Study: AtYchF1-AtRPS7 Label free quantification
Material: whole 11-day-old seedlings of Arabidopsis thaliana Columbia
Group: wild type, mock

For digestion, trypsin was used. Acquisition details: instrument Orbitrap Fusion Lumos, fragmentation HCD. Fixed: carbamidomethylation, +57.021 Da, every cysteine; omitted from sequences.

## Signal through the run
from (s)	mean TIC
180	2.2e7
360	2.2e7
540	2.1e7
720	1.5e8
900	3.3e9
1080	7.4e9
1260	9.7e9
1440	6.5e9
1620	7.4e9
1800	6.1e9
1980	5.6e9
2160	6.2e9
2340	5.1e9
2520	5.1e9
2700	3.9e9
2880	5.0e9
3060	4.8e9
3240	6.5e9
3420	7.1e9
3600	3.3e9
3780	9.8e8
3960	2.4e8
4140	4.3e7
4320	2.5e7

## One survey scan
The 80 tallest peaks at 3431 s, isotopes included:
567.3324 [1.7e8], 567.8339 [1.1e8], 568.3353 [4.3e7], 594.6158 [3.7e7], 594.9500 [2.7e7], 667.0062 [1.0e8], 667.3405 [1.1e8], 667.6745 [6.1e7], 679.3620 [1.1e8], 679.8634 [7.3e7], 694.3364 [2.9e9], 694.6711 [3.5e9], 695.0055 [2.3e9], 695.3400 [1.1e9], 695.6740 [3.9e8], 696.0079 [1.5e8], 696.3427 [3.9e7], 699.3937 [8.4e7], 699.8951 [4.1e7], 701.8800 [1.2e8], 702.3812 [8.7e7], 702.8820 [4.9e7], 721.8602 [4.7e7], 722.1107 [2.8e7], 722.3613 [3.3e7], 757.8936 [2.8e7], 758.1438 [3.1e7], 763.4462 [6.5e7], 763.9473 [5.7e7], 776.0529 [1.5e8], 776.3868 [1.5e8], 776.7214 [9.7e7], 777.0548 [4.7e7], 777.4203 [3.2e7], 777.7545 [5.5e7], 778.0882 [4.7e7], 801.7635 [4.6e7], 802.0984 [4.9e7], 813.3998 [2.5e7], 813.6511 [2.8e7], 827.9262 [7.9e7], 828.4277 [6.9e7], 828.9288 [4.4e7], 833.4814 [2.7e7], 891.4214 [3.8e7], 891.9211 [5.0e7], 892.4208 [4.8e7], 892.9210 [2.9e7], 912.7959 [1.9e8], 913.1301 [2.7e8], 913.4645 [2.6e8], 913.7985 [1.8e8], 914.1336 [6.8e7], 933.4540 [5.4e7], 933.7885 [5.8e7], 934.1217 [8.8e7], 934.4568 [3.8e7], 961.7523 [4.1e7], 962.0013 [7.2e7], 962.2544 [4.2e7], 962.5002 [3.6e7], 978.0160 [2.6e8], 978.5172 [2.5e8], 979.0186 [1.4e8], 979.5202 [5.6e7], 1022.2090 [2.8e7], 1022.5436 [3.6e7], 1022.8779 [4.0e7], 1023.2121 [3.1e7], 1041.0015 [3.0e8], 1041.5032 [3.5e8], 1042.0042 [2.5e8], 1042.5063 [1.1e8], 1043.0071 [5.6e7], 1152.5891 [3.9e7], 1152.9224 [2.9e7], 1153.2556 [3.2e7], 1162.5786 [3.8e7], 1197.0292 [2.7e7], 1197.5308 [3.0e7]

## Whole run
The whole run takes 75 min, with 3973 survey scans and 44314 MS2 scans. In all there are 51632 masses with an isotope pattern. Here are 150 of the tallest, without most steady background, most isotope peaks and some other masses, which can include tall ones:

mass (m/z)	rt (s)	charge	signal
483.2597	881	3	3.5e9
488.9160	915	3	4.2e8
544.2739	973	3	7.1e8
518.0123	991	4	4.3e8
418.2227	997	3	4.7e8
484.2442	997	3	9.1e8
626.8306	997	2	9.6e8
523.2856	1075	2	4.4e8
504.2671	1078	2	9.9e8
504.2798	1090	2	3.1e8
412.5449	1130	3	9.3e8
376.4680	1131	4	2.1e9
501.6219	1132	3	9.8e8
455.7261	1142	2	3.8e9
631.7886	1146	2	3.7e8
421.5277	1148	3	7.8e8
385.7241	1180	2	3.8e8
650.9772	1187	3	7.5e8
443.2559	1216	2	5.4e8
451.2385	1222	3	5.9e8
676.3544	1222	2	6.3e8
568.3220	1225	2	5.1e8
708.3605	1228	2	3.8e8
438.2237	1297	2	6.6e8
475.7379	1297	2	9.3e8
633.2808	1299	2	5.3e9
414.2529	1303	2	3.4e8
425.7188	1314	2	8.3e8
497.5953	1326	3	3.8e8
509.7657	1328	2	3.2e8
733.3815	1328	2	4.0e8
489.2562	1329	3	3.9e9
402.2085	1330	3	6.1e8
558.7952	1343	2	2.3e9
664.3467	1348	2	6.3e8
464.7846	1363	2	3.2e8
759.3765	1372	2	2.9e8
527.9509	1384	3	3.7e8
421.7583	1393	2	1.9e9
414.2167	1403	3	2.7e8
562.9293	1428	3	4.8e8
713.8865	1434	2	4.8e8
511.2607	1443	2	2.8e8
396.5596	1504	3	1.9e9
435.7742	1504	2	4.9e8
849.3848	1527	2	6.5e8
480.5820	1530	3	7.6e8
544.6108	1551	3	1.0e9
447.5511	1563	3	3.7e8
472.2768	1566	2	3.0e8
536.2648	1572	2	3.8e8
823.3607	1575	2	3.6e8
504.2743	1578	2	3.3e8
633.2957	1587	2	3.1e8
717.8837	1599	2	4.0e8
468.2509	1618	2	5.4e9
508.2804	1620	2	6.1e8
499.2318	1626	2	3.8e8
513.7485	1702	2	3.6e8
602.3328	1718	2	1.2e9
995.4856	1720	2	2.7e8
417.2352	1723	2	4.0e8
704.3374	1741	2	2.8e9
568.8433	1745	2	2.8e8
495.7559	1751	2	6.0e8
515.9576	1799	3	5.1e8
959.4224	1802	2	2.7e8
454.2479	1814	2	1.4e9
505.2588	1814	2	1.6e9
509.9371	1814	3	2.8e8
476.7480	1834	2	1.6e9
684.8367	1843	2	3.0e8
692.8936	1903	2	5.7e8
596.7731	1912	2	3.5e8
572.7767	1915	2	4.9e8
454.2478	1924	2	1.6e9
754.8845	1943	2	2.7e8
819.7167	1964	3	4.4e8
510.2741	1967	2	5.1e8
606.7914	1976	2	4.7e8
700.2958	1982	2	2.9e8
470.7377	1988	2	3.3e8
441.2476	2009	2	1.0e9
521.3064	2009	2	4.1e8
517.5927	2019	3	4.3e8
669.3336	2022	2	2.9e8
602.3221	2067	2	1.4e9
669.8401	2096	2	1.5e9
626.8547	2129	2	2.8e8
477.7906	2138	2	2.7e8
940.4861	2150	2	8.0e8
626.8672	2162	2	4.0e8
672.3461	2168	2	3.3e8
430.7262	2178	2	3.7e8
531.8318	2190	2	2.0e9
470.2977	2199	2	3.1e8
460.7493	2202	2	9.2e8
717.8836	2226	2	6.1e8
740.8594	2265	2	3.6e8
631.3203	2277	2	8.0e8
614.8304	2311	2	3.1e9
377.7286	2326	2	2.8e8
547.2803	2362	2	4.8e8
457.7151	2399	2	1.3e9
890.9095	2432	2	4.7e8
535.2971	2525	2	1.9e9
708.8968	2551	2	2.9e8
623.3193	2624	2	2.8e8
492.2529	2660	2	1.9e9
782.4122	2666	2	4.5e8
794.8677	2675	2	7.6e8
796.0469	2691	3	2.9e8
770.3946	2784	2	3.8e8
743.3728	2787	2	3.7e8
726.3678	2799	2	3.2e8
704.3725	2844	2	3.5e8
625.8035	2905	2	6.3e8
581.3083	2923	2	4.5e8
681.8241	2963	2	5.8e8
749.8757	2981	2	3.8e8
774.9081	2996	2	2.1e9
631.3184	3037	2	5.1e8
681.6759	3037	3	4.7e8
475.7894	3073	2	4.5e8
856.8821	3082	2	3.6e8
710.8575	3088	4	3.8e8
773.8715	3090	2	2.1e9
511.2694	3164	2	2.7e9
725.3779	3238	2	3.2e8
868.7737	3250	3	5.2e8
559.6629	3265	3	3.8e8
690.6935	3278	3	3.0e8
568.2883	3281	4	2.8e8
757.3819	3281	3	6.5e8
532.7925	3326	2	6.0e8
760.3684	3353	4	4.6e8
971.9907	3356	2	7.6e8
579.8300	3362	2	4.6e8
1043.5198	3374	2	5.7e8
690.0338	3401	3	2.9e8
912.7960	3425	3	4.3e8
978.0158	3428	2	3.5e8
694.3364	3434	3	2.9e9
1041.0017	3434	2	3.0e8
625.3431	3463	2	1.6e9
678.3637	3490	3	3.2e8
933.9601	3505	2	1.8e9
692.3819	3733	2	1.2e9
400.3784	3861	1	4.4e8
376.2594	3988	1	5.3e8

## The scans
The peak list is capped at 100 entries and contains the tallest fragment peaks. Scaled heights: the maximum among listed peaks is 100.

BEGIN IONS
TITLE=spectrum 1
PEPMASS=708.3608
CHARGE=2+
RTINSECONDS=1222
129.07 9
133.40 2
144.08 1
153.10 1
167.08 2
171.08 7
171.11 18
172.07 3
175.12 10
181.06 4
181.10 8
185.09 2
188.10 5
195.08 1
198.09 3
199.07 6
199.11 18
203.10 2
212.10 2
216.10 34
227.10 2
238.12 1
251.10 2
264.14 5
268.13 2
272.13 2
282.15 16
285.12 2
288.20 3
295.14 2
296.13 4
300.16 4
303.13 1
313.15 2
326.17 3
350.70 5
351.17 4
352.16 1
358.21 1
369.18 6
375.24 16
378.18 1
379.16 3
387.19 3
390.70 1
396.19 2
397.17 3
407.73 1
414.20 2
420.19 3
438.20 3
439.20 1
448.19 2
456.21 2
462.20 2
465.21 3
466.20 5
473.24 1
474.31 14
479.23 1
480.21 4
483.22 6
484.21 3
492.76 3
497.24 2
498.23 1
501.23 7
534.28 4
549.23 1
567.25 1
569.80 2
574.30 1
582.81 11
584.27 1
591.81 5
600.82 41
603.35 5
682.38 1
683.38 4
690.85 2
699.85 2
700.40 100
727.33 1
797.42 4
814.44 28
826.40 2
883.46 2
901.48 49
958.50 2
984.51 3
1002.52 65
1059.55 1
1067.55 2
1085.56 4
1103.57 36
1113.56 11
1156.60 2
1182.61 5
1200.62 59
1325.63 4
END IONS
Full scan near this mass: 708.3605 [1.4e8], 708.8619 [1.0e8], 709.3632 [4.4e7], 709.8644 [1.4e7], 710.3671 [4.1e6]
Annotation:
- 175.12: y1 +R
- 288.20: y2 +I
- 375.24: y3 +S
- 474.31: y4 +V
- 603.35: y5 +E
- 700.40: y6 +P
- 350.70: y6++
- 814.44: y7 +N
- 407.73: y7++
- 901.48: y8 +S
- 1002.52: y9 +T
- 1103.57: y10 +T
- 1200.62: y11 +P
- 600.82: y11++
- 216.10: b2 +TN
- 313.15: b3 +P
- 414.20: b4 +T
- 358.21: y3-NH3
- 683.38: y6-NH3
- 797.42: y7-NH3
- 883.46: y8-H2O
- 984.51: y9-H2O
- 492.76: y9-H2O++
- 1085.56: y10-H2O
- 1182.61: y11-H2O
- 591.81: y11-H2O++
- 198.09: b2-H2O
- 199.07: b2-NH3
- 295.14: b3-H2O
- 296.13: b3-NH3
- 396.19: b4-H2O
- 397.17: b4-NH3
- 497.24: b5-H2O
- 584.27: b6-H2O
- 188.10: a2
- 699.85: p-NH3++
- 171.11: int. PT-CO
- 181.10: int. PT-H2O
- 185.09: int. TT-H2O
- 199.11: int. PT
- 203.10: int. TT
- 212.10: int. NP
- 227.10: int. PE
- 282.15: int. PTT-H2O
- 285.12: int. TSN-H2O
- 300.16: int. PTT
- 303.13: int. TSN
- 326.17: int. PEV
- 387.19: int. PTTS
- 501.23: int. PTTSN
Top hit: TNPTTSNPEVSIR (99%)
From: ATP synthase subunit beta, chloroplastic (atpB, P19366)

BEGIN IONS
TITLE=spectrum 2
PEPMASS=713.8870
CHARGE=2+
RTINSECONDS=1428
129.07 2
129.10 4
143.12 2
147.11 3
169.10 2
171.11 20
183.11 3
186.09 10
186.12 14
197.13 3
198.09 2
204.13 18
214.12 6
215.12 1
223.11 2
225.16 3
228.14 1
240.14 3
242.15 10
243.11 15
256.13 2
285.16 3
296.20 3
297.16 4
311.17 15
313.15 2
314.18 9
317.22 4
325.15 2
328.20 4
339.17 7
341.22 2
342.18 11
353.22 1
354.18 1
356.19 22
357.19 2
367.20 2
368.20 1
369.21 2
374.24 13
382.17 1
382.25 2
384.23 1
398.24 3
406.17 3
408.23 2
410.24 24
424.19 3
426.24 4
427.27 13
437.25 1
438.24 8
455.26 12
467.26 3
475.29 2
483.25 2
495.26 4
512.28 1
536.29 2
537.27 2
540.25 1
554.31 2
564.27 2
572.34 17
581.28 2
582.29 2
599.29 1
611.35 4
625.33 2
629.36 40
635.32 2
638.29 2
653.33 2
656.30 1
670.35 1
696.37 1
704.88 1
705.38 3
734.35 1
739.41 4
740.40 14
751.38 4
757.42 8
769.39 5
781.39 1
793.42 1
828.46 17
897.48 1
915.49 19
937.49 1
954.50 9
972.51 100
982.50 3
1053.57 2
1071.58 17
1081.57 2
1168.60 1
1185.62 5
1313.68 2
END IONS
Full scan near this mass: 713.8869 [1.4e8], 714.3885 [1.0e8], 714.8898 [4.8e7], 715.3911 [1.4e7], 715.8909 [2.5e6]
Annotation:
- 147.11: y1 +K
- 204.13: y2 +G
- 317.22: y3 +L
- 374.24: y4 +G
- 475.29: y5 +T
- 572.34: y6 +P
- 629.36: y7 +G
- 757.42: y8 +Q
- 828.46: y9 +A
- 915.49: y10 +S
- 972.51: y11 +G
- 1071.58: y12 +V
- 536.29: y12++
- 1185.62: y13 +N
- 1313.68: y15 +GA
- 171.11: b2 +LG
- 242.15: b3 +A
- 356.19: b4 +N
- 455.26: b5 +V
- 670.35: b8 +GSA
- 129.10: y1-H2O
- 186.12: y2-H2O
- 611.35: y7-H2O
- 739.41: y8-H2O
- 740.40: y8-NH3
- 897.48: y10-H2O
- 954.50: y11-H2O
- 1053.57: y12-H2O
- 1168.60: y13-NH3
- 339.17: b4-NH3
- 437.25: b5-H2O
- 438.24: b5-NH3
- 495.26: b6-NH3
- 582.29: b7-NH3
- 653.33: b8-NH3
- 781.39: b9-NH3
- 143.12: a2
- 328.20: a4
- 427.27: a5
- 704.88: p-H2O++
- 705.38: p-NH3++
- 129.07: int. GA
- 186.09: int. AN
- 214.12: int. NV
- 228.14: int. GLG
- 243.11: int. GAN
- 256.13: int. GPT
- 285.16: int. ANV
- 313.15: int. GPTG
- 342.18: int. GANV
- 354.18: int. AQGP
- 369.21: int. PTGL
- 426.24: int. PTGLG
Top hit: LGANVGSAQGPTGLGK (99%)
From: Photosystem II CP43 reaction center protein (psbC, P56778)

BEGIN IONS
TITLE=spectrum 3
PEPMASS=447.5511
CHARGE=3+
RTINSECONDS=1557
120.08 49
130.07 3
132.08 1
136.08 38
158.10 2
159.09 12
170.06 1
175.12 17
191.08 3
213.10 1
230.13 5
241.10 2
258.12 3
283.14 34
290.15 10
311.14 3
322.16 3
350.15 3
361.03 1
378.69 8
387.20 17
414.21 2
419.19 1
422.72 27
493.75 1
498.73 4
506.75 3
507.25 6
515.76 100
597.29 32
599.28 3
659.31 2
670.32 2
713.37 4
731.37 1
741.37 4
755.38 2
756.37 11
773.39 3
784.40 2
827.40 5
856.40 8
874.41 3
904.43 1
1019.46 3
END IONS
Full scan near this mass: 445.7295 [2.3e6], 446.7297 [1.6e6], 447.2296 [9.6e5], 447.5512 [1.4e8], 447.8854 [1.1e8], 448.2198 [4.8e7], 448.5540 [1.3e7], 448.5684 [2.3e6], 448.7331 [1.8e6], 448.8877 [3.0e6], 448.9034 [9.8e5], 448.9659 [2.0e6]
Annotation:
- 175.12: y1 +R
- 290.15: y2 +D
- 419.19: y3 +E
- 773.39: y6 +PTR
- 387.20: y6++
- 422.72: y7++ +A
- 515.76: y8++ +W
- 597.29: y9++ +Y
- 311.14: b2 +FY
- 659.31: y5-NH3
- 755.38: y6-H2O
- 756.37: y6-NH3
- 378.69: y6-NH3++
- 827.40: y7-NH3
- 414.21: y7-NH3++
- 506.75: y8-H2O++
- 507.25: y8-NH3++
- 283.14: a2
- 230.13: int. WA-CO
- 258.12: int. WA
- 322.16: int. YW-CO
- 350.15: int. YW
- 599.28: int. PTRED
- 120.08: immonium F
- 136.08: immonium Y
- 159.09: immonium W
Top hit: FYWAPTREDR (99%)
From: Ribulose bisphosphate carboxylase/oxygenase activase, chloroplastic (RCA, P10896)

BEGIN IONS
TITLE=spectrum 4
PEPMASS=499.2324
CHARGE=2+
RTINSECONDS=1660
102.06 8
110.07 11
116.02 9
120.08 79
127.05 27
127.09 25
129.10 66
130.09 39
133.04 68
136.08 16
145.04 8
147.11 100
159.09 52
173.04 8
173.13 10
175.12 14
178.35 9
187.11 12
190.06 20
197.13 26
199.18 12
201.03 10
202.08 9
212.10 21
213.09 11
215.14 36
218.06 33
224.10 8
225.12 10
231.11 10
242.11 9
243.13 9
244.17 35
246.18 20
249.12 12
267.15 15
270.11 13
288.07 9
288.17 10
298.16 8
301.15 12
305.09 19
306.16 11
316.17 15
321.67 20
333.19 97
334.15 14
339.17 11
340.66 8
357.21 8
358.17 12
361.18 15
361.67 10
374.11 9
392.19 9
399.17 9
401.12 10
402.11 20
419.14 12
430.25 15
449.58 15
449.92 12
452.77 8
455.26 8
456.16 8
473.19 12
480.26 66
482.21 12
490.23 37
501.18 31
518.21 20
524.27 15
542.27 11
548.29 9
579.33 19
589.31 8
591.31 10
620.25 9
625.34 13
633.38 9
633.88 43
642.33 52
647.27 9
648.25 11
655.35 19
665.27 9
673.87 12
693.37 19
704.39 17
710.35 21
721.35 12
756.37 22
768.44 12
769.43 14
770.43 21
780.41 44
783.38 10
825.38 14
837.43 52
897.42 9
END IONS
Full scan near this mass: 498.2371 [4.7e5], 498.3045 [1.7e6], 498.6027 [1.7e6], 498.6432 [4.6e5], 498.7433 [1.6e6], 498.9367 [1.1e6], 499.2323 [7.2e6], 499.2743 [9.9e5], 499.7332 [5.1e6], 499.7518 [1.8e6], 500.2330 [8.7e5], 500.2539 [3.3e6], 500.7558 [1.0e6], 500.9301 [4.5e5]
Annotation:
- 147.11: y1 +K
- 333.19: y2 +W
- 480.26: y3 +F
- 579.33: y4 +V
- 693.37: y5 +N
- 780.41: y6 +S
- 837.43: y7 +G
- 218.06: b2 +CG
- 305.09: b3 +S
- 419.14: b4 +N
- 518.21: b5 +V
- 665.27: b6 +F
- 129.10: y1-H2O
- 130.09: y1-NH3
- 316.17: y2-NH3
- 401.12: b4-H2O
- 402.11: b4-NH3
- 501.18: b5-NH3
- 647.27: b6-H2O
- 648.25: b6-NH3
- 133.04: a1
- 190.06: a2
- 490.23: p-H2O++
- 202.08: int. SN
- 301.15: int. SNV
- 306.16: int. FW-CO
- 334.15: int. FW
- 358.17: int. GSNV
- 120.08: immonium F
- 159.09: immonium W
Top hit: CGSNVFWK (99%)
From: Photosystem I reaction center subunit N, chloroplastic (PSAN, P49107)

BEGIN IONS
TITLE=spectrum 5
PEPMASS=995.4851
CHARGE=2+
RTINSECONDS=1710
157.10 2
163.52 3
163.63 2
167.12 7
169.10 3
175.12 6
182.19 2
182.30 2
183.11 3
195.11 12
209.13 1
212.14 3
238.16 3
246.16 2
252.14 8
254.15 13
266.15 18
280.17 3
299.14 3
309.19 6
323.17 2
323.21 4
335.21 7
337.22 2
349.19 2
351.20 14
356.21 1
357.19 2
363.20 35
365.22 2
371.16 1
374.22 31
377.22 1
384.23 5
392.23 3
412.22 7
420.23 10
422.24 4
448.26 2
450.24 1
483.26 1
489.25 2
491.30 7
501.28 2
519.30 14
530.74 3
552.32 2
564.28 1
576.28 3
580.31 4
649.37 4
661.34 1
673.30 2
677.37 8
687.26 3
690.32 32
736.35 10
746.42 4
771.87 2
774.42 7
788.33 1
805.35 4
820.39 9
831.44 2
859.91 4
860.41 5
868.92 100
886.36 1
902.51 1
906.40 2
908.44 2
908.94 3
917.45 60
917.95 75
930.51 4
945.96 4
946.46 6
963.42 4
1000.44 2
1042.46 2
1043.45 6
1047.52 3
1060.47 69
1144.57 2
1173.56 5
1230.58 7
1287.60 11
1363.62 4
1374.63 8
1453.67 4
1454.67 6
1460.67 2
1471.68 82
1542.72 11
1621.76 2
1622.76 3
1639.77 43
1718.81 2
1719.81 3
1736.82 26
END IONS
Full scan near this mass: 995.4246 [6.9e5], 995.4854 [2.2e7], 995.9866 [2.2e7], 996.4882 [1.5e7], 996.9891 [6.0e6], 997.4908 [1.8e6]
Annotation:
- 175.12: y1 +R
- 246.16: y2 +A
- 374.22: y3 +Q
- 489.25: y4 +D
- 576.28: y5 +S
- 690.32: y6 +N
- 805.35: y7 +D
- 906.40: y8 +T
- 963.42: y9 +G
- 1060.47: y10 +P
- 530.74: y10++
- 1173.56: y11 +L
- 1230.58: y12 +G
- 1287.60: y13 +G
- 1374.63: y14 +S
- 1471.68: y15 +P
- 736.35: y15++
- 1542.72: y16 +A
- 771.87: y16++
- 1639.77: y17 +P
- 820.39: y17++
- 1736.82: y18 +P
- 868.92: y18++
- 917.45: y19++ +P
- 945.96: y20++ +G
- 157.10: b2 +VG
- 254.15: b3 +P
- 351.20: b4 +P
- 448.26: b5 +P
- 519.30: b6 +A
- 930.51: b11
- 356.21: y3-H2O
- 357.19: y3-NH3
- 673.30: y6-NH3
- 788.33: y7-NH3
- 1042.46: y10-H2O
- 1043.45: y10-NH3
- 1453.67: y15-H2O
- 1454.67: y15-NH3
- 1621.76: y17-H2O
- 1622.76: y17-NH3
- 1718.81: y18-H2O
- 1719.81: y18-NH3
- 859.91: y18-H2O++
- 908.44: y19-H2O++
- 908.94: y19-NH3++
- 501.28: b6-H2O
- 323.21: a4
- 491.30: a6
- 902.51: a11
- 167.12: int. PP-CO
- 169.10: int. PA
- 195.11: int. PP
- 252.14: int. GPP
- 266.15: int. PPA
- 299.14: int. PSGG
- 349.19: int. GPPP
- 363.20: int. PPPA
- 371.16: int. PGTD
- 412.22: int. PSGGL
- 450.24: int. PPAPS
- 860.41: y18-H2O++ iso1
- 917.95: y19++ iso1
- 946.46: y20++ iso1
Top hit: VGPPPAPSGGLPGTDNSDQAR (99%)
From: 16 kDa subunit of oxygen evolving system of photosystem II (At4g21280, A0A178UY46)

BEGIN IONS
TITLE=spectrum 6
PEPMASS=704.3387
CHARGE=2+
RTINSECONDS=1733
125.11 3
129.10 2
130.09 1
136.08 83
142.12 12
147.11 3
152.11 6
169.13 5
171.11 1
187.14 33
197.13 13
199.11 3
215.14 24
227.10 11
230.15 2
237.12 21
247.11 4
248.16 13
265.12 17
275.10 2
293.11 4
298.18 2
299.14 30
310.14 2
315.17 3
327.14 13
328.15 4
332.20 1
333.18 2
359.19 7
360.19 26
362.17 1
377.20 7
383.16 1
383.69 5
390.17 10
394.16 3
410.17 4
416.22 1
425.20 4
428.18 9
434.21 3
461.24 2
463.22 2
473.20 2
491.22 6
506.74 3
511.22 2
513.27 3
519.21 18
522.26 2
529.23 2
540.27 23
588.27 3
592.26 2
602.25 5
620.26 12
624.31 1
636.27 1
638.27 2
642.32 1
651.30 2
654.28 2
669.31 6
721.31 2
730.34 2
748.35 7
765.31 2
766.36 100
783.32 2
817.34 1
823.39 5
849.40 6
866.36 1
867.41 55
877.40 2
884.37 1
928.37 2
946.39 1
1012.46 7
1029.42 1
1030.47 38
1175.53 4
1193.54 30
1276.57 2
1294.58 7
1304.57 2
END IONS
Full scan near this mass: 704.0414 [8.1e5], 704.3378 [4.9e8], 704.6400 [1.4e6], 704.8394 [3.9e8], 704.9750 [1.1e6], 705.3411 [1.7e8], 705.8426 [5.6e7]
Annotation:
- 147.11: y1 +K
- 248.16: y2 +T
- 377.20: y3 +E
- 540.27: y4 +Y
- 669.31: y5 +E
- 766.36: y6 +P
- 383.69: y6++
- 867.41: y7 +T
- 434.21: y7++
- 1030.47: y8 +Y
- 1193.54: y9 +Y
- 1294.58: y10 +T
- 215.14: b2 +LT
- 642.32: b5 +YYT
- 129.10: y1-H2O
- 130.09: y1-NH3
- 230.15: y2-H2O
- 359.19: y3-H2O
- 522.26: y4-H2O
- 651.30: y5-H2O
- 748.35: y6-H2O
- 849.40: y7-H2O
- 425.20: y7-H2O++
- 1012.46: y8-H2O
- 506.74: y8-H2O++
- 1175.53: y9-H2O
- 588.27: y9-H2O++
- 1276.57: y10-H2O
- 197.13: b2-H2O
- 360.19: b3-H2O
- 624.31: b5-H2O
- 187.14: a2
- 171.11: int. TP-CO
- 199.11: int. TP
- 227.10: int. PE
- 237.12: int. TY-CO
- 247.11: int. TY-H2O
- 265.12: int. TY
- 275.10: int. EY-H2O
- 293.11: int. EY
- 299.14: int. YY-CO
- 327.14: int. YY
- 362.17: int. YTP
- 390.17: int. PEY
- 394.16: int. YET
- 410.17: int. TYY-H2O
- 428.18: int. TYY
- 491.22: int. YTPE
- 519.21: int. PEYE
- 529.23: int. TYYT
- 620.26: int. PEYET
- 136.08: immonium Y
Top hit: LTYYTPEYETK (99%)
From: Ribulose bisphosphate carboxylase large chain (rbcL, O03042)

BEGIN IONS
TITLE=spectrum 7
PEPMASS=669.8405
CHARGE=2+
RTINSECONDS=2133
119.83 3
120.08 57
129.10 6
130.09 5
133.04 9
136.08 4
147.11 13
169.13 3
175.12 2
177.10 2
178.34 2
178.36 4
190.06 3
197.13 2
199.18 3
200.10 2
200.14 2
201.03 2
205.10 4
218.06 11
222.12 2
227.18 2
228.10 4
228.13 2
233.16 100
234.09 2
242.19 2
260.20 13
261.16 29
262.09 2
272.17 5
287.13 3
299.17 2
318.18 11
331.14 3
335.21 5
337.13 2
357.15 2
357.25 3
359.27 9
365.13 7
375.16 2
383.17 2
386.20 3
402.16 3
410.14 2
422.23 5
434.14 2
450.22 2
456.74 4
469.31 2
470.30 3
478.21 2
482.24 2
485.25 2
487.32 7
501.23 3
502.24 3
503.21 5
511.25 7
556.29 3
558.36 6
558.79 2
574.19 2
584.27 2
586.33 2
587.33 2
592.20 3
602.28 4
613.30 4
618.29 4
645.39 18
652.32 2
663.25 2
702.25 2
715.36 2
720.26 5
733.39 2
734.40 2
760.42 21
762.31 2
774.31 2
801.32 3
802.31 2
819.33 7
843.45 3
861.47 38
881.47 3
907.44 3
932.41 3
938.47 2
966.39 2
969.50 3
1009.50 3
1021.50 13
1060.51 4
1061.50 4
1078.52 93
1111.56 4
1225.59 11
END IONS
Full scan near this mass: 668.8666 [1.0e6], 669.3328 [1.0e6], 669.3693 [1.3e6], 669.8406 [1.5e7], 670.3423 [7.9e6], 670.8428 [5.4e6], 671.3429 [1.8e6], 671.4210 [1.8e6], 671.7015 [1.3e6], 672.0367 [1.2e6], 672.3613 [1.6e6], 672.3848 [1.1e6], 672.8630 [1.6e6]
Annotation:
- 147.11: y1 +K
- 260.20: y2 +L
- 359.27: y3 +V
- 487.32: y4 +Q
- 558.36: y5 +A
- 645.39: y6 +S
- 760.42: y7 +D
- 861.47: y8 +T
- 1021.50: y9 +C
- 511.25: y9++
- 1078.52: y10 +G
- 1225.59: y11 +F
- 613.30: y11++
- 261.16: b2 +LF
- 318.18: b3 +G
- 478.21: b4 +C
- 129.10: y1-H2O
- 130.09: y1-NH3
- 242.19: y2-H2O
- 469.31: y4-H2O
- 470.30: y4-NH3
- 843.45: y8-H2O
- 422.23: y8-H2O++
- 502.24: y9-H2O++
- 1060.51: y10-H2O
- 1061.50: y10-NH3
- 233.16: a2
- 450.22: a4
- 177.10: int. FG-CO
- 190.06: int. GC-CO
- 200.10: int. AQ
- 200.14: int. QV-CO
- 205.10: int. FG
- 218.06: int. GC
- 228.13: int. QV
- 234.09: int. CT-CO
- 262.09: int. CT
- 287.13: int. SAQ
- 299.17: int. AQV
- 365.13: int. FGC
- 386.20: int. SAQV
- 402.16: int. DSAQ
- 434.14: int. GCTD
- 120.08: immonium F
- 133.04: immonium C(cam)
Top hit: LFGCTDSAQVLK (99%)
From: Ribulose bisphosphate carboxylase small subunit 2B, chloroplastic (RBCS-2B, P10797) (or a close relative)

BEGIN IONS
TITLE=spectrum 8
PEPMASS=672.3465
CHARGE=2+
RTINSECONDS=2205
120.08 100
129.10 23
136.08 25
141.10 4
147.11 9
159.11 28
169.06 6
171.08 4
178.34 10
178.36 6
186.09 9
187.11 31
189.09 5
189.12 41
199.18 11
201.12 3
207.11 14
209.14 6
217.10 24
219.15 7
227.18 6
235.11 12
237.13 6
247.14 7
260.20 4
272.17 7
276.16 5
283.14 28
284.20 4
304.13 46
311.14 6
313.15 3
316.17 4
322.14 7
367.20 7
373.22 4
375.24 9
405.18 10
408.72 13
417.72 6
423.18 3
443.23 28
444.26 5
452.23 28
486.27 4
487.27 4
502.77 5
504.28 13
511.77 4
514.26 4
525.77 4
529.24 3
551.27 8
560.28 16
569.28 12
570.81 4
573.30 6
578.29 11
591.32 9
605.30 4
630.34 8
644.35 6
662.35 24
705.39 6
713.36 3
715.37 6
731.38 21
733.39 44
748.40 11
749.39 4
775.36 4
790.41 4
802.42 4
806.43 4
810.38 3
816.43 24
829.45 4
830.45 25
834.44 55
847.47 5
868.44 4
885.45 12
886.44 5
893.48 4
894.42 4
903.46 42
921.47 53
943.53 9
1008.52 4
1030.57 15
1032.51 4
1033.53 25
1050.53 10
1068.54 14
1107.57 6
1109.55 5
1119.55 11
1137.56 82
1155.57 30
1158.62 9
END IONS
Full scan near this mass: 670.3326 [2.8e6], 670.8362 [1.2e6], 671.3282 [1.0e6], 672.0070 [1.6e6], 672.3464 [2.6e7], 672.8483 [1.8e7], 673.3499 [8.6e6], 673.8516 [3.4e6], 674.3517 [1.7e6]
Annotation:
- 189.12: y2 +VA
- 276.16: y3 +S
- 375.24: b3 +KFV
- 504.28: b4 +E
- 591.32: b5 +S
- 662.35: b6 +A
- 733.39: b7 +A
- 367.20: b7++
- 834.44: b8 +T
- 417.72: b8++
- 921.47: b9 +S
- 1068.54: b10 +F
- 1155.57: b11 +S
- 578.29: b11++
- 486.27: b4-H2O
- 573.30: b5-H2O
- 644.35: b6-H2O
- 715.37: b7-H2O
- 816.43: b8-H2O
- 408.72: b8-H2O++
- 903.46: b9-H2O
- 452.23: b9-H2O++
- 1050.53: b10-H2O
- 525.77: b10-H2O++
- 1137.56: b11-H2O
- 569.28: b11-H2O++
- 705.39: a7
- 159.11: int. SV-CO
- 171.08: int. TS-H2O
- 187.11: int. SV
- 189.09: int. TS
- 207.11: int. SF-CO
- 217.10: int. SF-H2O
- 219.15: int. FV-CO
- 235.11: int. SF
- 247.14: int. FV
- 304.13: int. SFS-H2O
- 322.14: int. SFS
- 423.18: int. TSFS
- 120.08: immonium F
Top hit: KFVESAATSFSVA (75%); else KVFESAATSFSVA (20%)
Two adjacent residues could be the other way round.
From: Oxygen-evolving enhancer protein 2-1, chloroplastic (PSBP1, Q42029), if the peptide is right

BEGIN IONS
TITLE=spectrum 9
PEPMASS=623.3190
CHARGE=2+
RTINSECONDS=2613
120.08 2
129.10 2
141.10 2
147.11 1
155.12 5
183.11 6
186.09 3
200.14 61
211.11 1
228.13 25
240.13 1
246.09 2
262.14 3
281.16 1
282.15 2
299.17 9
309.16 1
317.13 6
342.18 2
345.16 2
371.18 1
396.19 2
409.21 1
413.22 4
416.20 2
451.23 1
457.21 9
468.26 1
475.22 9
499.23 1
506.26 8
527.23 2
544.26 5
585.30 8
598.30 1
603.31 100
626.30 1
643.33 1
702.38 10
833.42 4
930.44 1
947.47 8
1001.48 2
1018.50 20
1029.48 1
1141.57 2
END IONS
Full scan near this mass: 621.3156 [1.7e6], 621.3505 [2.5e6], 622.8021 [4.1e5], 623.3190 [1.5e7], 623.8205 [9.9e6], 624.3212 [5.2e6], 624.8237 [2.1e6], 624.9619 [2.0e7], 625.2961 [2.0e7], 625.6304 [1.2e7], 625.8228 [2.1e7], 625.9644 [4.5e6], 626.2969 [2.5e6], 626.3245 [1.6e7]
Annotation:
- 147.11: y1 +K
- 262.14: y2 +D
- 409.21: y3 +F
- 506.26: y4 +P
- 603.31: y5 +P
- 702.38: y6 +V
- 833.42: y7 +M
- 947.47: y8 +N
- 1018.50: y9 +A
- 228.13: b2 +NI
- 299.17: b3 +A
- 413.22: b4 +N
- 544.26: b5 +M
- 643.33: b6 +V
- 129.10: y1-H2O
- 585.30: y5-H2O
- 930.44: y8-NH3
- 1001.48: y9-NH3
- 211.11: b2-NH3
- 281.16: b3-H2O
- 282.15: b3-NH3
- 396.19: b4-NH3
- 527.23: b5-NH3
- 626.30: b6-NH3
- 200.14: a2
- 186.09: int. AN
- 246.09: int. NM
- 317.13: int. ANM
- 342.18: int. PPF
- 345.16: int. NMV
- 416.20: int. ANMV
- 457.21: int. PPFD
- 120.08: immonium F
Top hit: NIANMVPPFDK (99%)
From: Beta carbonic anhydrase 2, chloroplastic (BCA2, P42737) (or a close relative)

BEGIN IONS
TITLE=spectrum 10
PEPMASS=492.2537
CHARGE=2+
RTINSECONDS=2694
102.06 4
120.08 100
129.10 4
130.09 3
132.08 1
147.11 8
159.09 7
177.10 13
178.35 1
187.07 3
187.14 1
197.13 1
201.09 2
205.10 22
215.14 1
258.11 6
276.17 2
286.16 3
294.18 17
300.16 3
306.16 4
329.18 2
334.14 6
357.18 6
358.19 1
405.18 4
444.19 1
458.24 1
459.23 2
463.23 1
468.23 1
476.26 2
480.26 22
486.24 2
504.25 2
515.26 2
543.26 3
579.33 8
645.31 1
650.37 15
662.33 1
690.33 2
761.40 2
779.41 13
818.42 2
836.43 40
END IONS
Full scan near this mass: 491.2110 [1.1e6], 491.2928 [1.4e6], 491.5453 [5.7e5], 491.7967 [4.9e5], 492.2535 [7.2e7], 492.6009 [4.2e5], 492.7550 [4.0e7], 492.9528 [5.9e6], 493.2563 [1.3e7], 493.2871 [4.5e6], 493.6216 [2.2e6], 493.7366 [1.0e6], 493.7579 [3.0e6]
Annotation:
- 147.11: y1 +K
- 294.18: y2 +F
- 480.26: y3 +W
- 579.33: y4 +V
- 650.37: y5 +A
- 779.41: y6 +E
- 836.43: y7 +G
- 205.10: b2 +FG
- 334.14: b3 +E
- 405.18: b4 +A
- 690.33: b6 +VW
- 129.10: y1-H2O
- 130.09: y1-NH3
- 276.17: y2-H2O
- 463.23: y3-NH3
- 761.40: y6-H2O
- 818.42: y7-H2O
- 486.24: b5-H2O
- 177.10: a2
- 662.33: a6
- 187.07: int. GE
- 201.09: int. EA
- 258.11: int. GEA
- 286.16: int. VW
- 300.16: int. EAV
- 102.06: immonium E
- 120.08: immonium F
- 159.09: immonium W
Top hit: FGEAVWFK (99%)
From: Chlorophyll a-b binding protein 2, chloroplastic (LHCB1.1, P0CJ48) (or a close relative)

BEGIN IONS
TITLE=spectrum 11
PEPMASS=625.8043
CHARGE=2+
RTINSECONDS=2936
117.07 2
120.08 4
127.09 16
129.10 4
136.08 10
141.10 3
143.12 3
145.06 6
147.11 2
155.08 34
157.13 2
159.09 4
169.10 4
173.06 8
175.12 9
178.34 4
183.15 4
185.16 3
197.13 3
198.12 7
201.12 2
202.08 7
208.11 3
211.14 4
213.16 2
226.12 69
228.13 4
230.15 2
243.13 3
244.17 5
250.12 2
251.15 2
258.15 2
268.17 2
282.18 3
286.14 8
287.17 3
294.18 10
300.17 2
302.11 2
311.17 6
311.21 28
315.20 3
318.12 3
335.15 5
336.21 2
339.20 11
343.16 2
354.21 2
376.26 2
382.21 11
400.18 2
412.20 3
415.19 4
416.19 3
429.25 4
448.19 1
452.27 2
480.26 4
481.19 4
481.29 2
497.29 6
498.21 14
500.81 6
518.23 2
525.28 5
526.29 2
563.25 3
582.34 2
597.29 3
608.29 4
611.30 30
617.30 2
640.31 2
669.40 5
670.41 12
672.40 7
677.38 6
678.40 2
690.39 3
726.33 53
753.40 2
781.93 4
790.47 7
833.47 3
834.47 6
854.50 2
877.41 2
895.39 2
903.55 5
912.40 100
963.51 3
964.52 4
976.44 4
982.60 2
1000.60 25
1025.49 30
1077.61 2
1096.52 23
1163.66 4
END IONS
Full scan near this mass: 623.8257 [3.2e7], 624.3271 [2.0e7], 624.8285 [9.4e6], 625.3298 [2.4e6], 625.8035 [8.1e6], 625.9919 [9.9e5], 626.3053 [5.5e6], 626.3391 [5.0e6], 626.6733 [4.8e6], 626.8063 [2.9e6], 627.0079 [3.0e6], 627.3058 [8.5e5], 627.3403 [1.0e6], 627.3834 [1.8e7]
Annotation:
- 175.12: y1 +R
- 335.15: y2 +C
- 498.21: y3 +Y
- 611.30: y4 +I
- 726.33: y5 +D
- 912.40: y6 +W
- 1025.49: y7 +L
- 1096.52: y8 +A
- 597.29: y9++ +P
- 155.08: b2 +GP
- 226.12: b3 +A
- 339.20: b4 +L
- 525.28: b5 +W
- 640.31: b6 +D
- 753.40: b7 +I
- 318.12: y2-NH3
- 481.19: y3-NH3
- 448.19: y6-NH3++
- 208.11: b3-H2O
- 127.09: a2
- 198.12: a3
- 311.21: a4
- 497.29: a5
- 141.10: int. PA-CO
- 169.10: int. PA
- 282.18: int. PAL
- 300.17: int. LW
- 302.11: int. WD
- 136.08: immonium Y
- 159.09: immonium W
Top hit: GPALWDIYCR (99%)
From: Beta-glucosidase 23 (BGLU23, Q9SR37) (or a close relative)

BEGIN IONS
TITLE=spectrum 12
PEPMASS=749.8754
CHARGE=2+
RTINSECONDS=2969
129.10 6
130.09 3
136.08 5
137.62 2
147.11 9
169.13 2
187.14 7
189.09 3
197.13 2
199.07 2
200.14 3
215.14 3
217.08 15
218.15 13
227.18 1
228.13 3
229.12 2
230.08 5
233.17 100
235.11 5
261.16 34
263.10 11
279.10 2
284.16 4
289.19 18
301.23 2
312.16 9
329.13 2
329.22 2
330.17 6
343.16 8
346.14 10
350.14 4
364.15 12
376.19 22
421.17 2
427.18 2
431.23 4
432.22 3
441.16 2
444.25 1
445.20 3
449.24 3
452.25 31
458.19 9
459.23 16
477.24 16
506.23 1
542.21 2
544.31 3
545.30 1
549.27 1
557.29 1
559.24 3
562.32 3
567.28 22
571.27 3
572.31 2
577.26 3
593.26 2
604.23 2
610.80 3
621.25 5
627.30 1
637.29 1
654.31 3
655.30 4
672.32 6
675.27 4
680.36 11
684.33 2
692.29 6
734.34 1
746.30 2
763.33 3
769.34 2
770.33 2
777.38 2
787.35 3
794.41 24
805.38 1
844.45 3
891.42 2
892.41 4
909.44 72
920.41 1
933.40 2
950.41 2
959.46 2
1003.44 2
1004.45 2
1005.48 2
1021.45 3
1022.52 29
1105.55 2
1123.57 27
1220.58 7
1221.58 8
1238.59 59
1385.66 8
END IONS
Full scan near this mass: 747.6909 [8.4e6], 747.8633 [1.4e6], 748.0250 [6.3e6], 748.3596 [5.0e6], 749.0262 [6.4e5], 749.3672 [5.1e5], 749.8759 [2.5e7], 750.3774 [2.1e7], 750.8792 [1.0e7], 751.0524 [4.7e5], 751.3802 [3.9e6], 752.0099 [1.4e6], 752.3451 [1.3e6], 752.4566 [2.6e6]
Annotation:
- 147.11: y1 +K
- 218.15: y2 +A
- 289.19: y3 +A
- 452.25: y4 +Y
- 567.28: y5 +D
- 680.36: y6 +L
- 794.41: y7 +N
- 909.44: y8 +D
- 1022.52: y9 +I
- 1123.57: y10 +T
- 1238.59: y11 +D
- 1385.66: y12 +F
- 261.16: b2 +LF
- 376.19: b3 +D
- 477.24: b4 +T
- 129.10: y1-H2O
- 130.09: y1-NH3
- 200.14: y2-H2O
- 549.27: y5-H2O
- 777.38: y7-NH3
- 891.42: y8-H2O
- 892.41: y8-NH3
- 1105.55: y10-H2O
- 1220.58: y11-H2O
- 610.80: y11-H2O++
- 684.33: y12-H2O++
- 459.23: b4-H2O
- 572.31: b5-H2O
- 233.17: a2
- 449.24: a4
- 187.14: int. TI-CO
- 189.09: int. DT-CO
- 197.13: int. TI-H2O
- 199.07: int. DT-H2O
- 215.14: int. TI
- 217.08: int. DT
- 228.13: int. NL
- 229.12: int. ID
- 230.08: int. DN
- 235.11: int. YA
- 263.10: int. FD
- 279.10: int. DY
- 312.16: int. DTI-H2O
- 330.17: int. DTI
- 343.16: int. IDN
- 346.14: int. FDT-H2O
- 350.14: int. DYA
- 364.15: int. FDT
- 421.17: int. DYAA
- 445.20: int. DTID
- 458.19: int. DNLD
- 506.23: int. NLDY
- 136.08: immonium Y
- 1221.58: y11-H2O iso1
Top hit: LFDTIDNLDYAAK (99%)
From: Oxygen-evolving enhancer protein 3-1, chloroplastic (PSBQ1, Q9XFT3)

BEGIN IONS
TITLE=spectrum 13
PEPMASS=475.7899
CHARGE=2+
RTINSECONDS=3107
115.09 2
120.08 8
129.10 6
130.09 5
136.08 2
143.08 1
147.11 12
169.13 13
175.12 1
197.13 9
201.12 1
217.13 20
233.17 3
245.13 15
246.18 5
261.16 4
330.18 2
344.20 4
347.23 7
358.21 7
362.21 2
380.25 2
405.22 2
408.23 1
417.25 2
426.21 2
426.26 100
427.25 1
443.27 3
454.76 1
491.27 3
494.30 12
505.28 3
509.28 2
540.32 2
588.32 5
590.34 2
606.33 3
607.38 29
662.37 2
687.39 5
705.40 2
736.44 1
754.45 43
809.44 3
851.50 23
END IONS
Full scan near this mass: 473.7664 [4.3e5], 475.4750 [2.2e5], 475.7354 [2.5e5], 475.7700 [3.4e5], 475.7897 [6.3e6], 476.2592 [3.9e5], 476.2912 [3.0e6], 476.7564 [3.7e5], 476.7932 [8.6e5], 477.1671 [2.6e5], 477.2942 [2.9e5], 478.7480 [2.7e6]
Annotation:
- 147.11: y1 +K
- 246.18: y2 +V
- 347.23: y3 +T
- 494.30: y4 +F
- 607.38: y5 +L
- 754.45: y6 +F
- 851.50: y7 +P
- 426.26: y7++
- 197.13: b2 +VP
- 344.20: b3 +F
- 705.40: b6 +LFT
- 129.10: y1-H2O
- 130.09: y1-NH3
- 736.44: y6-H2O
- 417.25: y7-H2O++
- 687.39: b6-H2O
- 169.13: a2
- 201.12: int. TV
- 217.13: int. PF-CO
- 233.17: int. FL-CO
- 245.13: int. PF
- 261.16: int. FL
- 358.21: int. PFL
- 362.21: int. LFT
- 408.23: int. FLF
- 505.28: int. PFLF
- 509.28: int. FLFT
- 606.33: int. PFLFT
- 120.08: immonium F
Top hit: VPFLFTVK (99%)
From: Oxygen-evolving enhancer protein 1-1, chloroplastic (PSBO1, P23321) (or a close relative)

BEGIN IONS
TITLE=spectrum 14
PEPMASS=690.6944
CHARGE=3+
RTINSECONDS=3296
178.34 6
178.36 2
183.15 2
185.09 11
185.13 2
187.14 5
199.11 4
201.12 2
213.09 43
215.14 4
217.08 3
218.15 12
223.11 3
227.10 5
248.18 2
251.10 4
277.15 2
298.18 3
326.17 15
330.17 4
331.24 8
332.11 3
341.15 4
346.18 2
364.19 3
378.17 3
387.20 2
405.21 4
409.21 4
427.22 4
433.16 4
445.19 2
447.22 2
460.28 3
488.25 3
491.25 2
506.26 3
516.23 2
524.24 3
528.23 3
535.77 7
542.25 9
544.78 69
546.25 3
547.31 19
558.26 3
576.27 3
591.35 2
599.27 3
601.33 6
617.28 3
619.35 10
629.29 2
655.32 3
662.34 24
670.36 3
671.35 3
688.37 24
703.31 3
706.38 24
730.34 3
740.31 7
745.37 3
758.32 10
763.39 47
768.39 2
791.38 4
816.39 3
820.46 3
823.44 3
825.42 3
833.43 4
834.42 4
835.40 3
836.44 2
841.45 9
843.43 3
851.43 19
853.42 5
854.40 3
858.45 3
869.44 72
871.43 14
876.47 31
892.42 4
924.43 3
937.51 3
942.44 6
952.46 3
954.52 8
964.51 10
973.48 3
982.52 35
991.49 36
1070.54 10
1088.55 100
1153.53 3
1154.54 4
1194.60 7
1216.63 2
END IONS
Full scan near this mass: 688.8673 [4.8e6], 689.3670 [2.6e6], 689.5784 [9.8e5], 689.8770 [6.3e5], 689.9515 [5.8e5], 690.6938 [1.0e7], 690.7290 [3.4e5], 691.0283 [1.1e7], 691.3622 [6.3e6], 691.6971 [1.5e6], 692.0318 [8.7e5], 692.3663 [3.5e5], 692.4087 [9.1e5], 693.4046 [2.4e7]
Annotation:
- 218.15: y2 +AK
- 331.24: y3 +L
- 460.28: y4 +E
- 547.31: y5 +S
- 662.34: y6 +D
- 763.39: y7 +T
- 876.47: y8 +L
- 991.49: y9 +D
- 1088.55: y10 +P
- 544.78: y10++
- 833.43: y15++
- 405.21: b3 +KFE
- 506.26: b4 +T
- 619.35: b5 +L
- 706.38: b6 +S
- 869.44: b7 +Y
- 982.52: b8 +L
- 1194.60: b10 +PD
- 201.12: y2-NH3
- 745.37: y7-H2O
- 858.45: y8-H2O
- 973.48: y9-H2O
- 1070.54: y10-H2O
- 535.77: y10-H2O++
- 387.20: b3-H2O
- 488.25: b4-H2O
- 688.37: b6-H2O
- 851.43: b7-H2O
- 964.51: b8-H2O
- 248.18: a2
- 591.35: a5
- 841.45: a7
- 185.09: int. PD-CO
- 185.13: int. LA
- 187.14: int. TL-CO
- 213.09: int. PD
- 215.14: int. TL
- 217.08: int. TD
- 223.11: int. SY-CO
- 251.10: int. SY
- 277.15: int. YL
- 326.17: int. LPD
- 330.17: int. DLT
- 332.11: int. DSE
- 346.18: int. LSY-H2O
- 364.19: int. LSY
- 378.17: int. FET
- 427.22: int. PDLT
- 433.16: int. TDSE
- 445.19: int. DLTD
- 542.25: int. PDLTD
Top hit: KFETLSYLPDLTDSELAK (99%)
From: Ribulose bisphosphate carboxylase small subunit 1A, chloroplastic (RBCS-1A, P10795)

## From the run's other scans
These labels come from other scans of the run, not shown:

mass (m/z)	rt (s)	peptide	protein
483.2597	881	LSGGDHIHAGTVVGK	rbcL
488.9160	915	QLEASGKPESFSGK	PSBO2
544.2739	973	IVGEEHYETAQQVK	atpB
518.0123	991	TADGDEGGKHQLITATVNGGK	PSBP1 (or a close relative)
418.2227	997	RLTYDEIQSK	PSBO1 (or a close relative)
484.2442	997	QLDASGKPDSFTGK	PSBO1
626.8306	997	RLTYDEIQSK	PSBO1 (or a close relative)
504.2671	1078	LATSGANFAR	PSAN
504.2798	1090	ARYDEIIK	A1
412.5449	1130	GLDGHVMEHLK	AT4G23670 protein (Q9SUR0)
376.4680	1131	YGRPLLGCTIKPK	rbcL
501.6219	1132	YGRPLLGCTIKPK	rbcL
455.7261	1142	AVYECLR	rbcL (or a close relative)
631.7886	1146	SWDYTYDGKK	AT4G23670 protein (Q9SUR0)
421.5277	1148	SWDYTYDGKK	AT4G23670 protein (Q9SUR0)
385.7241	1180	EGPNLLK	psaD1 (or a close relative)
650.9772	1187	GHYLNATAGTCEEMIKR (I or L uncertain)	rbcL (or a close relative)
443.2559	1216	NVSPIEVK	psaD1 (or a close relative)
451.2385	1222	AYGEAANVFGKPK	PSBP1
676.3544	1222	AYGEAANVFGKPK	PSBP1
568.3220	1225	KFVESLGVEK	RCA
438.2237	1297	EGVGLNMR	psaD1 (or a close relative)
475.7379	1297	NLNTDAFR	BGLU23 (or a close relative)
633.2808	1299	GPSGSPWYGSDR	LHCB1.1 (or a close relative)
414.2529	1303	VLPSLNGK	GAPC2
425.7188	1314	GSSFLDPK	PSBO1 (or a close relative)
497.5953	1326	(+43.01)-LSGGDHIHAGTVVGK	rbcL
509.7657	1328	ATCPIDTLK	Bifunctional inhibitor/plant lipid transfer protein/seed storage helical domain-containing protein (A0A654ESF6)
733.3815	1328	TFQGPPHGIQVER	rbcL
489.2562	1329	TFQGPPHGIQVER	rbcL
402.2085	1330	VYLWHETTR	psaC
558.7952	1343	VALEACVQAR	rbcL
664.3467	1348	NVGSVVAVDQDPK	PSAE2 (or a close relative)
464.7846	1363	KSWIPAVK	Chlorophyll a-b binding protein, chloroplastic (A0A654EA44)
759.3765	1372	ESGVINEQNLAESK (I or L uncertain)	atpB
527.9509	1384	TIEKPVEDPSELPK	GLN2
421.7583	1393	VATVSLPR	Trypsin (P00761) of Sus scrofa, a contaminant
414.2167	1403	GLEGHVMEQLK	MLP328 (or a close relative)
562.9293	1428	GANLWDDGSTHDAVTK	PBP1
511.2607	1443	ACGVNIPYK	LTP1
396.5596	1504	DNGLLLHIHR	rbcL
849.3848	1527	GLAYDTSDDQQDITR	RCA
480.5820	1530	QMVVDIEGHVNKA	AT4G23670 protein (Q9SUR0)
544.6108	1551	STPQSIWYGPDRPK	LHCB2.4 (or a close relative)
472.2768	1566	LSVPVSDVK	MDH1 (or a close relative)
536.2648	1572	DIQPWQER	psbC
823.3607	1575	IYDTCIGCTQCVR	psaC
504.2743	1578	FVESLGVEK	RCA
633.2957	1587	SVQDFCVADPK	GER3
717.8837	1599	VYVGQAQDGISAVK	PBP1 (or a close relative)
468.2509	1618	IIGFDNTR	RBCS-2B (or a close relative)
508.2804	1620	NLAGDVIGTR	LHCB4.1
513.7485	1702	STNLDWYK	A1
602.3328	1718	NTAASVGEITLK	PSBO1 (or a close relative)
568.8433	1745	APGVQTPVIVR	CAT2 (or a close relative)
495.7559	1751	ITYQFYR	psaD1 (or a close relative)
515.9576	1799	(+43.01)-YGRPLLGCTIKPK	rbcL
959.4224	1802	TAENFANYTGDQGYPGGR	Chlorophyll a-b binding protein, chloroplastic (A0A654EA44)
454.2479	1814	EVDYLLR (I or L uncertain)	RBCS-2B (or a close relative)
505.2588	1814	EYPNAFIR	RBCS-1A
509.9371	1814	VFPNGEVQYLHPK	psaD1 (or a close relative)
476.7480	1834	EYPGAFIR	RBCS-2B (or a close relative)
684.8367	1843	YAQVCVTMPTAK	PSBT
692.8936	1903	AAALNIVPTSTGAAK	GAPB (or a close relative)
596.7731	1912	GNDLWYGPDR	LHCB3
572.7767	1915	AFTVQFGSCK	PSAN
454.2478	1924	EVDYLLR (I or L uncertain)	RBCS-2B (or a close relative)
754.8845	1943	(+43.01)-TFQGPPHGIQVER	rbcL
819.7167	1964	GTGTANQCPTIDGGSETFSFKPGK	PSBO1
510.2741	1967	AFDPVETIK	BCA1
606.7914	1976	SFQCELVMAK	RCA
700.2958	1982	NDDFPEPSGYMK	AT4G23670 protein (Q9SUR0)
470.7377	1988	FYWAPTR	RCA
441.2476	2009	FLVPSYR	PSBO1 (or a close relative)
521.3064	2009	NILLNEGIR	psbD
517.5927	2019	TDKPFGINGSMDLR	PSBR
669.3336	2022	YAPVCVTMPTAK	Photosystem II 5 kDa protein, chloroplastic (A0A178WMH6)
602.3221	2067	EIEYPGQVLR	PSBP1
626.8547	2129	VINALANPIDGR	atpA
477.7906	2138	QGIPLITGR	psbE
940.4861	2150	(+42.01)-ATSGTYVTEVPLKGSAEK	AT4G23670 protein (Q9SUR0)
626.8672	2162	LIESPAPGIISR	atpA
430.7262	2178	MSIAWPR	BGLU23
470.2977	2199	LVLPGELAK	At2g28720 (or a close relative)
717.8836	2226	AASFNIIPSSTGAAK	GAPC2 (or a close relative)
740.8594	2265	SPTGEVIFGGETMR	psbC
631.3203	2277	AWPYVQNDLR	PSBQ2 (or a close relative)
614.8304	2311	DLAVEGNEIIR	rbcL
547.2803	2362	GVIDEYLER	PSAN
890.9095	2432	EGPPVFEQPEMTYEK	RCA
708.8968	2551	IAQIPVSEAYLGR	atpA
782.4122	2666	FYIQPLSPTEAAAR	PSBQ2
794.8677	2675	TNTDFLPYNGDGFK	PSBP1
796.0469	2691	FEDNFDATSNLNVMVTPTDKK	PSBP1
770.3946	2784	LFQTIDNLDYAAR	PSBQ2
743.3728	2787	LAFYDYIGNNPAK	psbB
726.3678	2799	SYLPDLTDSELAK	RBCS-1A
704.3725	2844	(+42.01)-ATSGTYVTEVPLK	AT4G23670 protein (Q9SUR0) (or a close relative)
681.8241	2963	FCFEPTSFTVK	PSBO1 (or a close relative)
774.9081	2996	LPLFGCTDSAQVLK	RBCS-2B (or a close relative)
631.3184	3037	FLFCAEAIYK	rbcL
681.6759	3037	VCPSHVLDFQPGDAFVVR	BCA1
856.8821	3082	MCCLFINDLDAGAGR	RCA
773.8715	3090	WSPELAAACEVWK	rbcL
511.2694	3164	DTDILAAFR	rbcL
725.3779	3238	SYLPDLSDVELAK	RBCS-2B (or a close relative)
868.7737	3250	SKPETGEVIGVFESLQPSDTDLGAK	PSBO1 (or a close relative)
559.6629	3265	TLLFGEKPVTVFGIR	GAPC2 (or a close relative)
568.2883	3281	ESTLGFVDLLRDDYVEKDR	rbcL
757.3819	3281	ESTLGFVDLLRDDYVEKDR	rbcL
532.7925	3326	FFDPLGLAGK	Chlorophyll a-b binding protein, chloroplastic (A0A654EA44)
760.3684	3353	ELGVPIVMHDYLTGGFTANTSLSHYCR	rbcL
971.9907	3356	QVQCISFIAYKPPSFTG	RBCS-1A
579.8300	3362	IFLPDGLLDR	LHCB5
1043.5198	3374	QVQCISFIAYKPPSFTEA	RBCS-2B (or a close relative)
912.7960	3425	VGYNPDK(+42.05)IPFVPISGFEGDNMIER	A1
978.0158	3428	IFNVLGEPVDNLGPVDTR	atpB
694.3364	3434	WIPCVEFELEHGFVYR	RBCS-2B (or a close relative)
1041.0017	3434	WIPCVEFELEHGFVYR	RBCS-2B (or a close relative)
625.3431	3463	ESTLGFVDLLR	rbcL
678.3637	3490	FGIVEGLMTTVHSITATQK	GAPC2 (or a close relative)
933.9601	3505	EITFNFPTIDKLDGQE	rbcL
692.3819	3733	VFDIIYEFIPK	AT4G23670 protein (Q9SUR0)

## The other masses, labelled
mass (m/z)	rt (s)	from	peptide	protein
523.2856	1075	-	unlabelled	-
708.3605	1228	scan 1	TNPTTSNPEVSIR	atpB
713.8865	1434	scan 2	LGANVGSAQGPTGLGK	psbC
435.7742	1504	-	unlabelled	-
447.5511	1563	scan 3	FYWAPTREDR	RCA
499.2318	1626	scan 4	CGSNVFWK	PSAN
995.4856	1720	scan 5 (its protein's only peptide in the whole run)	VGPPPAPSGGLPGTDNSDQAR	16 kDa subunit of oxygen evolving system of photosystem II (A0A178UY46) (rests on one peptide)
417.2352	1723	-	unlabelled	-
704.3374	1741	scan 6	LTYYTPEYETK	rbcL
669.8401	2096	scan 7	LFGCTDSAQVLK	RBCS-2B (or a close relative)
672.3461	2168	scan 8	KFVESAATSFSVA (uncertain)	PSBP1, if the peptide is right
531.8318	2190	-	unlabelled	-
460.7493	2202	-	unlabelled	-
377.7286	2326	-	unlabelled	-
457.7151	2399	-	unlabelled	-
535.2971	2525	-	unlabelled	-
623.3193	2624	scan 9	NIANMVPPFDK	BCA2 (or a close relative)
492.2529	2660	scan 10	FGEAVWFK	LHCB1.1 (or a close relative)
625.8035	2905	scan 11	GPALWDIYCR	BGLU23 (or a close relative)
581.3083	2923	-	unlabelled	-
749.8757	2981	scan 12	LFDTIDNLDYAAK	PSBQ1
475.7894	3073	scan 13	VPFLFTVK	PSBO1 (or a close relative)
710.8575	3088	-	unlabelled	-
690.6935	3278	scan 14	KFETLSYLPDLTDSELAK	RBCS-1A
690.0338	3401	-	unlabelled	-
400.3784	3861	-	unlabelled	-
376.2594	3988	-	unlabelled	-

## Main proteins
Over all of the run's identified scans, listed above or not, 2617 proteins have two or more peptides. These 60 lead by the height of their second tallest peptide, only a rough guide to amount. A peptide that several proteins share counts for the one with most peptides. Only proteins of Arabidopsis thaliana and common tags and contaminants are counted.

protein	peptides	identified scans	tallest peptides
Ribulose bisphosphate carboxylase large chain (rbcL, O03042)	91	377	3.9e9 3.8e9 3.5e9
Ribulose bisphosphate carboxylase small subunit 2B, chloroplastic (RBCS-2B, P10797) (or a close relative)	36	156	5.4e9 2.9e9 2.1e9
Chlorophyll a-b binding protein 2, chloroplastic (LHCB1.1, P0CJ48) (or a close relative)	33	101	5.3e9 1.9e9 6.2e8
Oxygen-evolving enhancer protein 1-1, chloroplastic (PSBO1, P23321)	55	123	1.2e9 1.0e9 9.6e8
AT4G23670 protein (At4g23670, Q9SUR0)	40	156	1.2e9 9.3e8 8.0e8
Oxygen-evolving enhancer protein 2-1, chloroplastic (PSBP1, Q42029)	26	111	1.4e9 7.6e8 5.9e8
Ribulose bisphosphate carboxylase small subunit 1A, chloroplastic (RBCS-1A, P10795)	19	49	1.6e9 7.6e8 3.2e8
Beta-glucosidase 23 (BGLU23, Q9SR37)	100	224	9.3e8 6.3e8 3.7e8
Photosystem I reaction center subunit II-1, chloroplastic (psaD1, Q9S7H1) (or a close relative)	25	67	6.6e8 6.0e8 5.4e8
Elongation factor 1-alpha 1 (A1, P0DH99)	45	120	1.0e9 5.9e8 4.3e8
Ribulose bisphosphate carboxylase/oxygenase activase, chloroplastic (RCA, P10896)	75	204	6.5e8 5.1e8 4.7e8
Photosystem I reaction center subunit N, chloroplastic (PSAN, P49107)	18	37	9.9e8 4.9e8 4.8e8
Beta carbonic anhydrase 1, chloroplastic (BCA1, P27140)	16	34	5.1e8 4.7e8 2.5e8
Oxygen-evolving enhancer protein 3-2, chloroplastic (PSBQ2, Q41932)	23	53	8.0e8 4.5e8 3.8e8
PYK10-binding protein 1 (PBP1, O04314)	45	114	4.8e8 4.0e8 2.1e8
ATP synthase subunit beta, chloroplastic (atpB, P19366)	71	164	7.1e8 3.8e8 3.5e8
Glyceraldehyde-3-phosphate dehydrogenase GAPC2, cytosolic (GAPC2, Q9FX54)	59	147	6.1e8 3.8e8 3.4e8
Photosystem II CP43 reaction center protein (psbC, P56778)	20	49	4.8e8 3.8e8 3.6e8
Photosystem I iron-sulfur center (psaC, P62090)	7	20	6.1e8 3.6e8 2.6e8
Glyceraldehyde-3-phosphate dehydrogenase GAPB, chloroplastic (GAPB, P25857)	44	71	5.7e8 3.4e8 1.9e8
Chlorophyll a-b binding protein, chloroplastic (AN1_LOCUS1714, A0A654EA44)	13	38	6.0e8 3.2e8 2.7e8
ATP synthase subunit alpha, chloroplastic (atpA, P56757)	36	67	4.0e8 2.9e8 2.8e8
Cytochrome b559 subunit alpha (psbE, P56779)	3	9	2.7e8 2.7e8 5.4e7
Beta carbonic anhydrase 2, chloroplastic (BCA2, P42737)	39	89	2.8e8 2.6e8 2.1e8
Fructose-bisphosphate aldolase 2, chloroplastic (FBA2, Q944G9)	31	64	2.6e8 2.6e8 2.3e8
MLP-like protein 328 (MLP328, Q9ZVF3)	14	50	2.7e8 2.6e8 2.4e8
Phosphoglycerate kinase 1, chloroplastic (PGK1, Q9LD57)	45	102	2.6e8 2.5e8 2.5e8
Chlorophyll a-b binding protein CP26, chloroplastic (LHCB5, Q9XF89)	25	64	4.6e8 2.5e8 1.3e8
Photosystem II CP47 reaction center protein (psbB, P56777)	21	60	3.7e8 2.5e8 2.1e8
Glyceraldehyde-3-phosphate dehydrogenase GAPA1, chloroplastic (GAPA1, P25856)	31	61	2.5e8 2.3e8 1.3e8
Oxygen-evolving enhancer protein 3-1, chloroplastic (PSBQ1, Q9XFT3)	18	56	3.8e8 2.2e8 2.1e8
Photosystem II D2 protein (psbD, P56761)	9	17	4.1e8 2.2e8 1.8e8
Glutamine synthetase, chloroplastic/mitochondrial (GLN2, Q43127)	51	94	3.7e8 2.1e8 1.8e8
Peptidyl-prolyl cis-trans isomerase CYP20-3, chloroplastic (CYP20-3, P34791)	20	53	2.3e8 2.0e8 1.6e8
20 kDa chaperonin, chloroplastic (CPN20, O65282)	21	41	2.2e8 2.0e8 1.9e8
Bifunctional inhibitor/plant lipid transfer protein/seed storage helical domain-containing protein (AN1_LOCUS7698, A0A654ESF6)	8	22	3.2e8 1.9e8 1.8e8
Trypsin (P00761, Sus scrofa), a common contaminant	8	21	1.9e9 1.9e8 1.4e8
Elongation factor Tu, chloroplastic (TUFA, P17745)	39	75	2.5e8 1.8e8 1.6e8
Glutathione S-transferase F9 (GSTF9, O80852)	23	36	2.5e8 1.8e8 1.7e8
Photosystem II protein D1 (psbA, P83755)	9	17	2.1e8 1.8e8 1.3e8
Fructose-bisphosphate aldolase 8, cytosolic (FBA8, Q9LF98)	36	65	2.1e8 1.7e8 1.5e8
Heat shock 70 kDa protein 1 (HSP70-1, P22953)	39	63	1.9e8 1.7e8 1.5e8
Catalase-2 (CAT2, P25819)	37	54	2.8e8 1.7e8 1.6e8
Cytochrome b6-f complex iron-sulfur subunit, chloroplastic (petC, Q9ZR03)	20	34	1.8e8 1.7e8 1.6e8
Triosephosphate isomerase, cytosolic (CTIMC, P48491)	31	51	1.6e8 1.6e8 1.2e8
Chlorophyll a-b binding protein 3, chloroplastic (LHCB3, Q9S7M0)	9	14	3.5e8 1.6e8 4.6e7
Inactive GDSL esterase/lipase-like protein 23 (GLL23, Q8W4H8)	32	57	1.6e8 1.5e8 7.7e7
Chlorophyll a-b binding protein CP29.2, chloroplastic (LHCB4.2, Q9XF88)	20	32	1.5e8 1.5e8 1.5e8
Peptidyl-prolyl cis-trans isomerase CYP19-1 (CYP19-1, Q38900)	16	26	2.1e8 1.5e8 1.1e8
2S seed storage protein 3 (AT2S3, P15459)	10	15	1.9e8 1.5e8 1.1e8
Large ribosomal subunit protein bL12cz (RPL12A, P36210) (or a close relative)	8	15	1.6e8 1.5e8 1.2e8
Chlorophyll a-b binding protein CP29.1, chloroplastic (LHCB4.1, Q07473)	5	8	6.1e8 1.5e8 2.5e7
Malate dehydrogenase 1, cytoplasmic (MDH1, P93819)	37	64	3.0e8 1.4e8 1.3e8
L-ascorbate peroxidase 1, cytosolic (APX1, Q05431)	33	60	2.3e8 1.4e8 1.1e8
Triosephosphate isomerase, chloroplastic (TIM, Q9SKP6)	21	32	2.1e8 1.4e8 6.4e7
Germin-like protein subfamily 3 member 3 (GER3, P94072)	15	24	3.1e8 1.4e8 3.6e7
Chlorophyll a-b binding protein 2.4, chloroplastic (LHCB2.4, Q9XF87)	13	21	1.0e9 1.4e8 7.8e7
Large ribosomal subunit protein uL11z (RPL12A, P50883)	7	14	1.5e8 1.4e8 1.1e8
Large ribosomal subunit protein eL15z (RPL15A, O23515) (or a close relative)	7	12	1.5e8 1.4e8 7.0e7
S-adenosylmethionine synthase 1 (SAM1, P23686)	40	69	2.5e8 1.3e8 5.8e7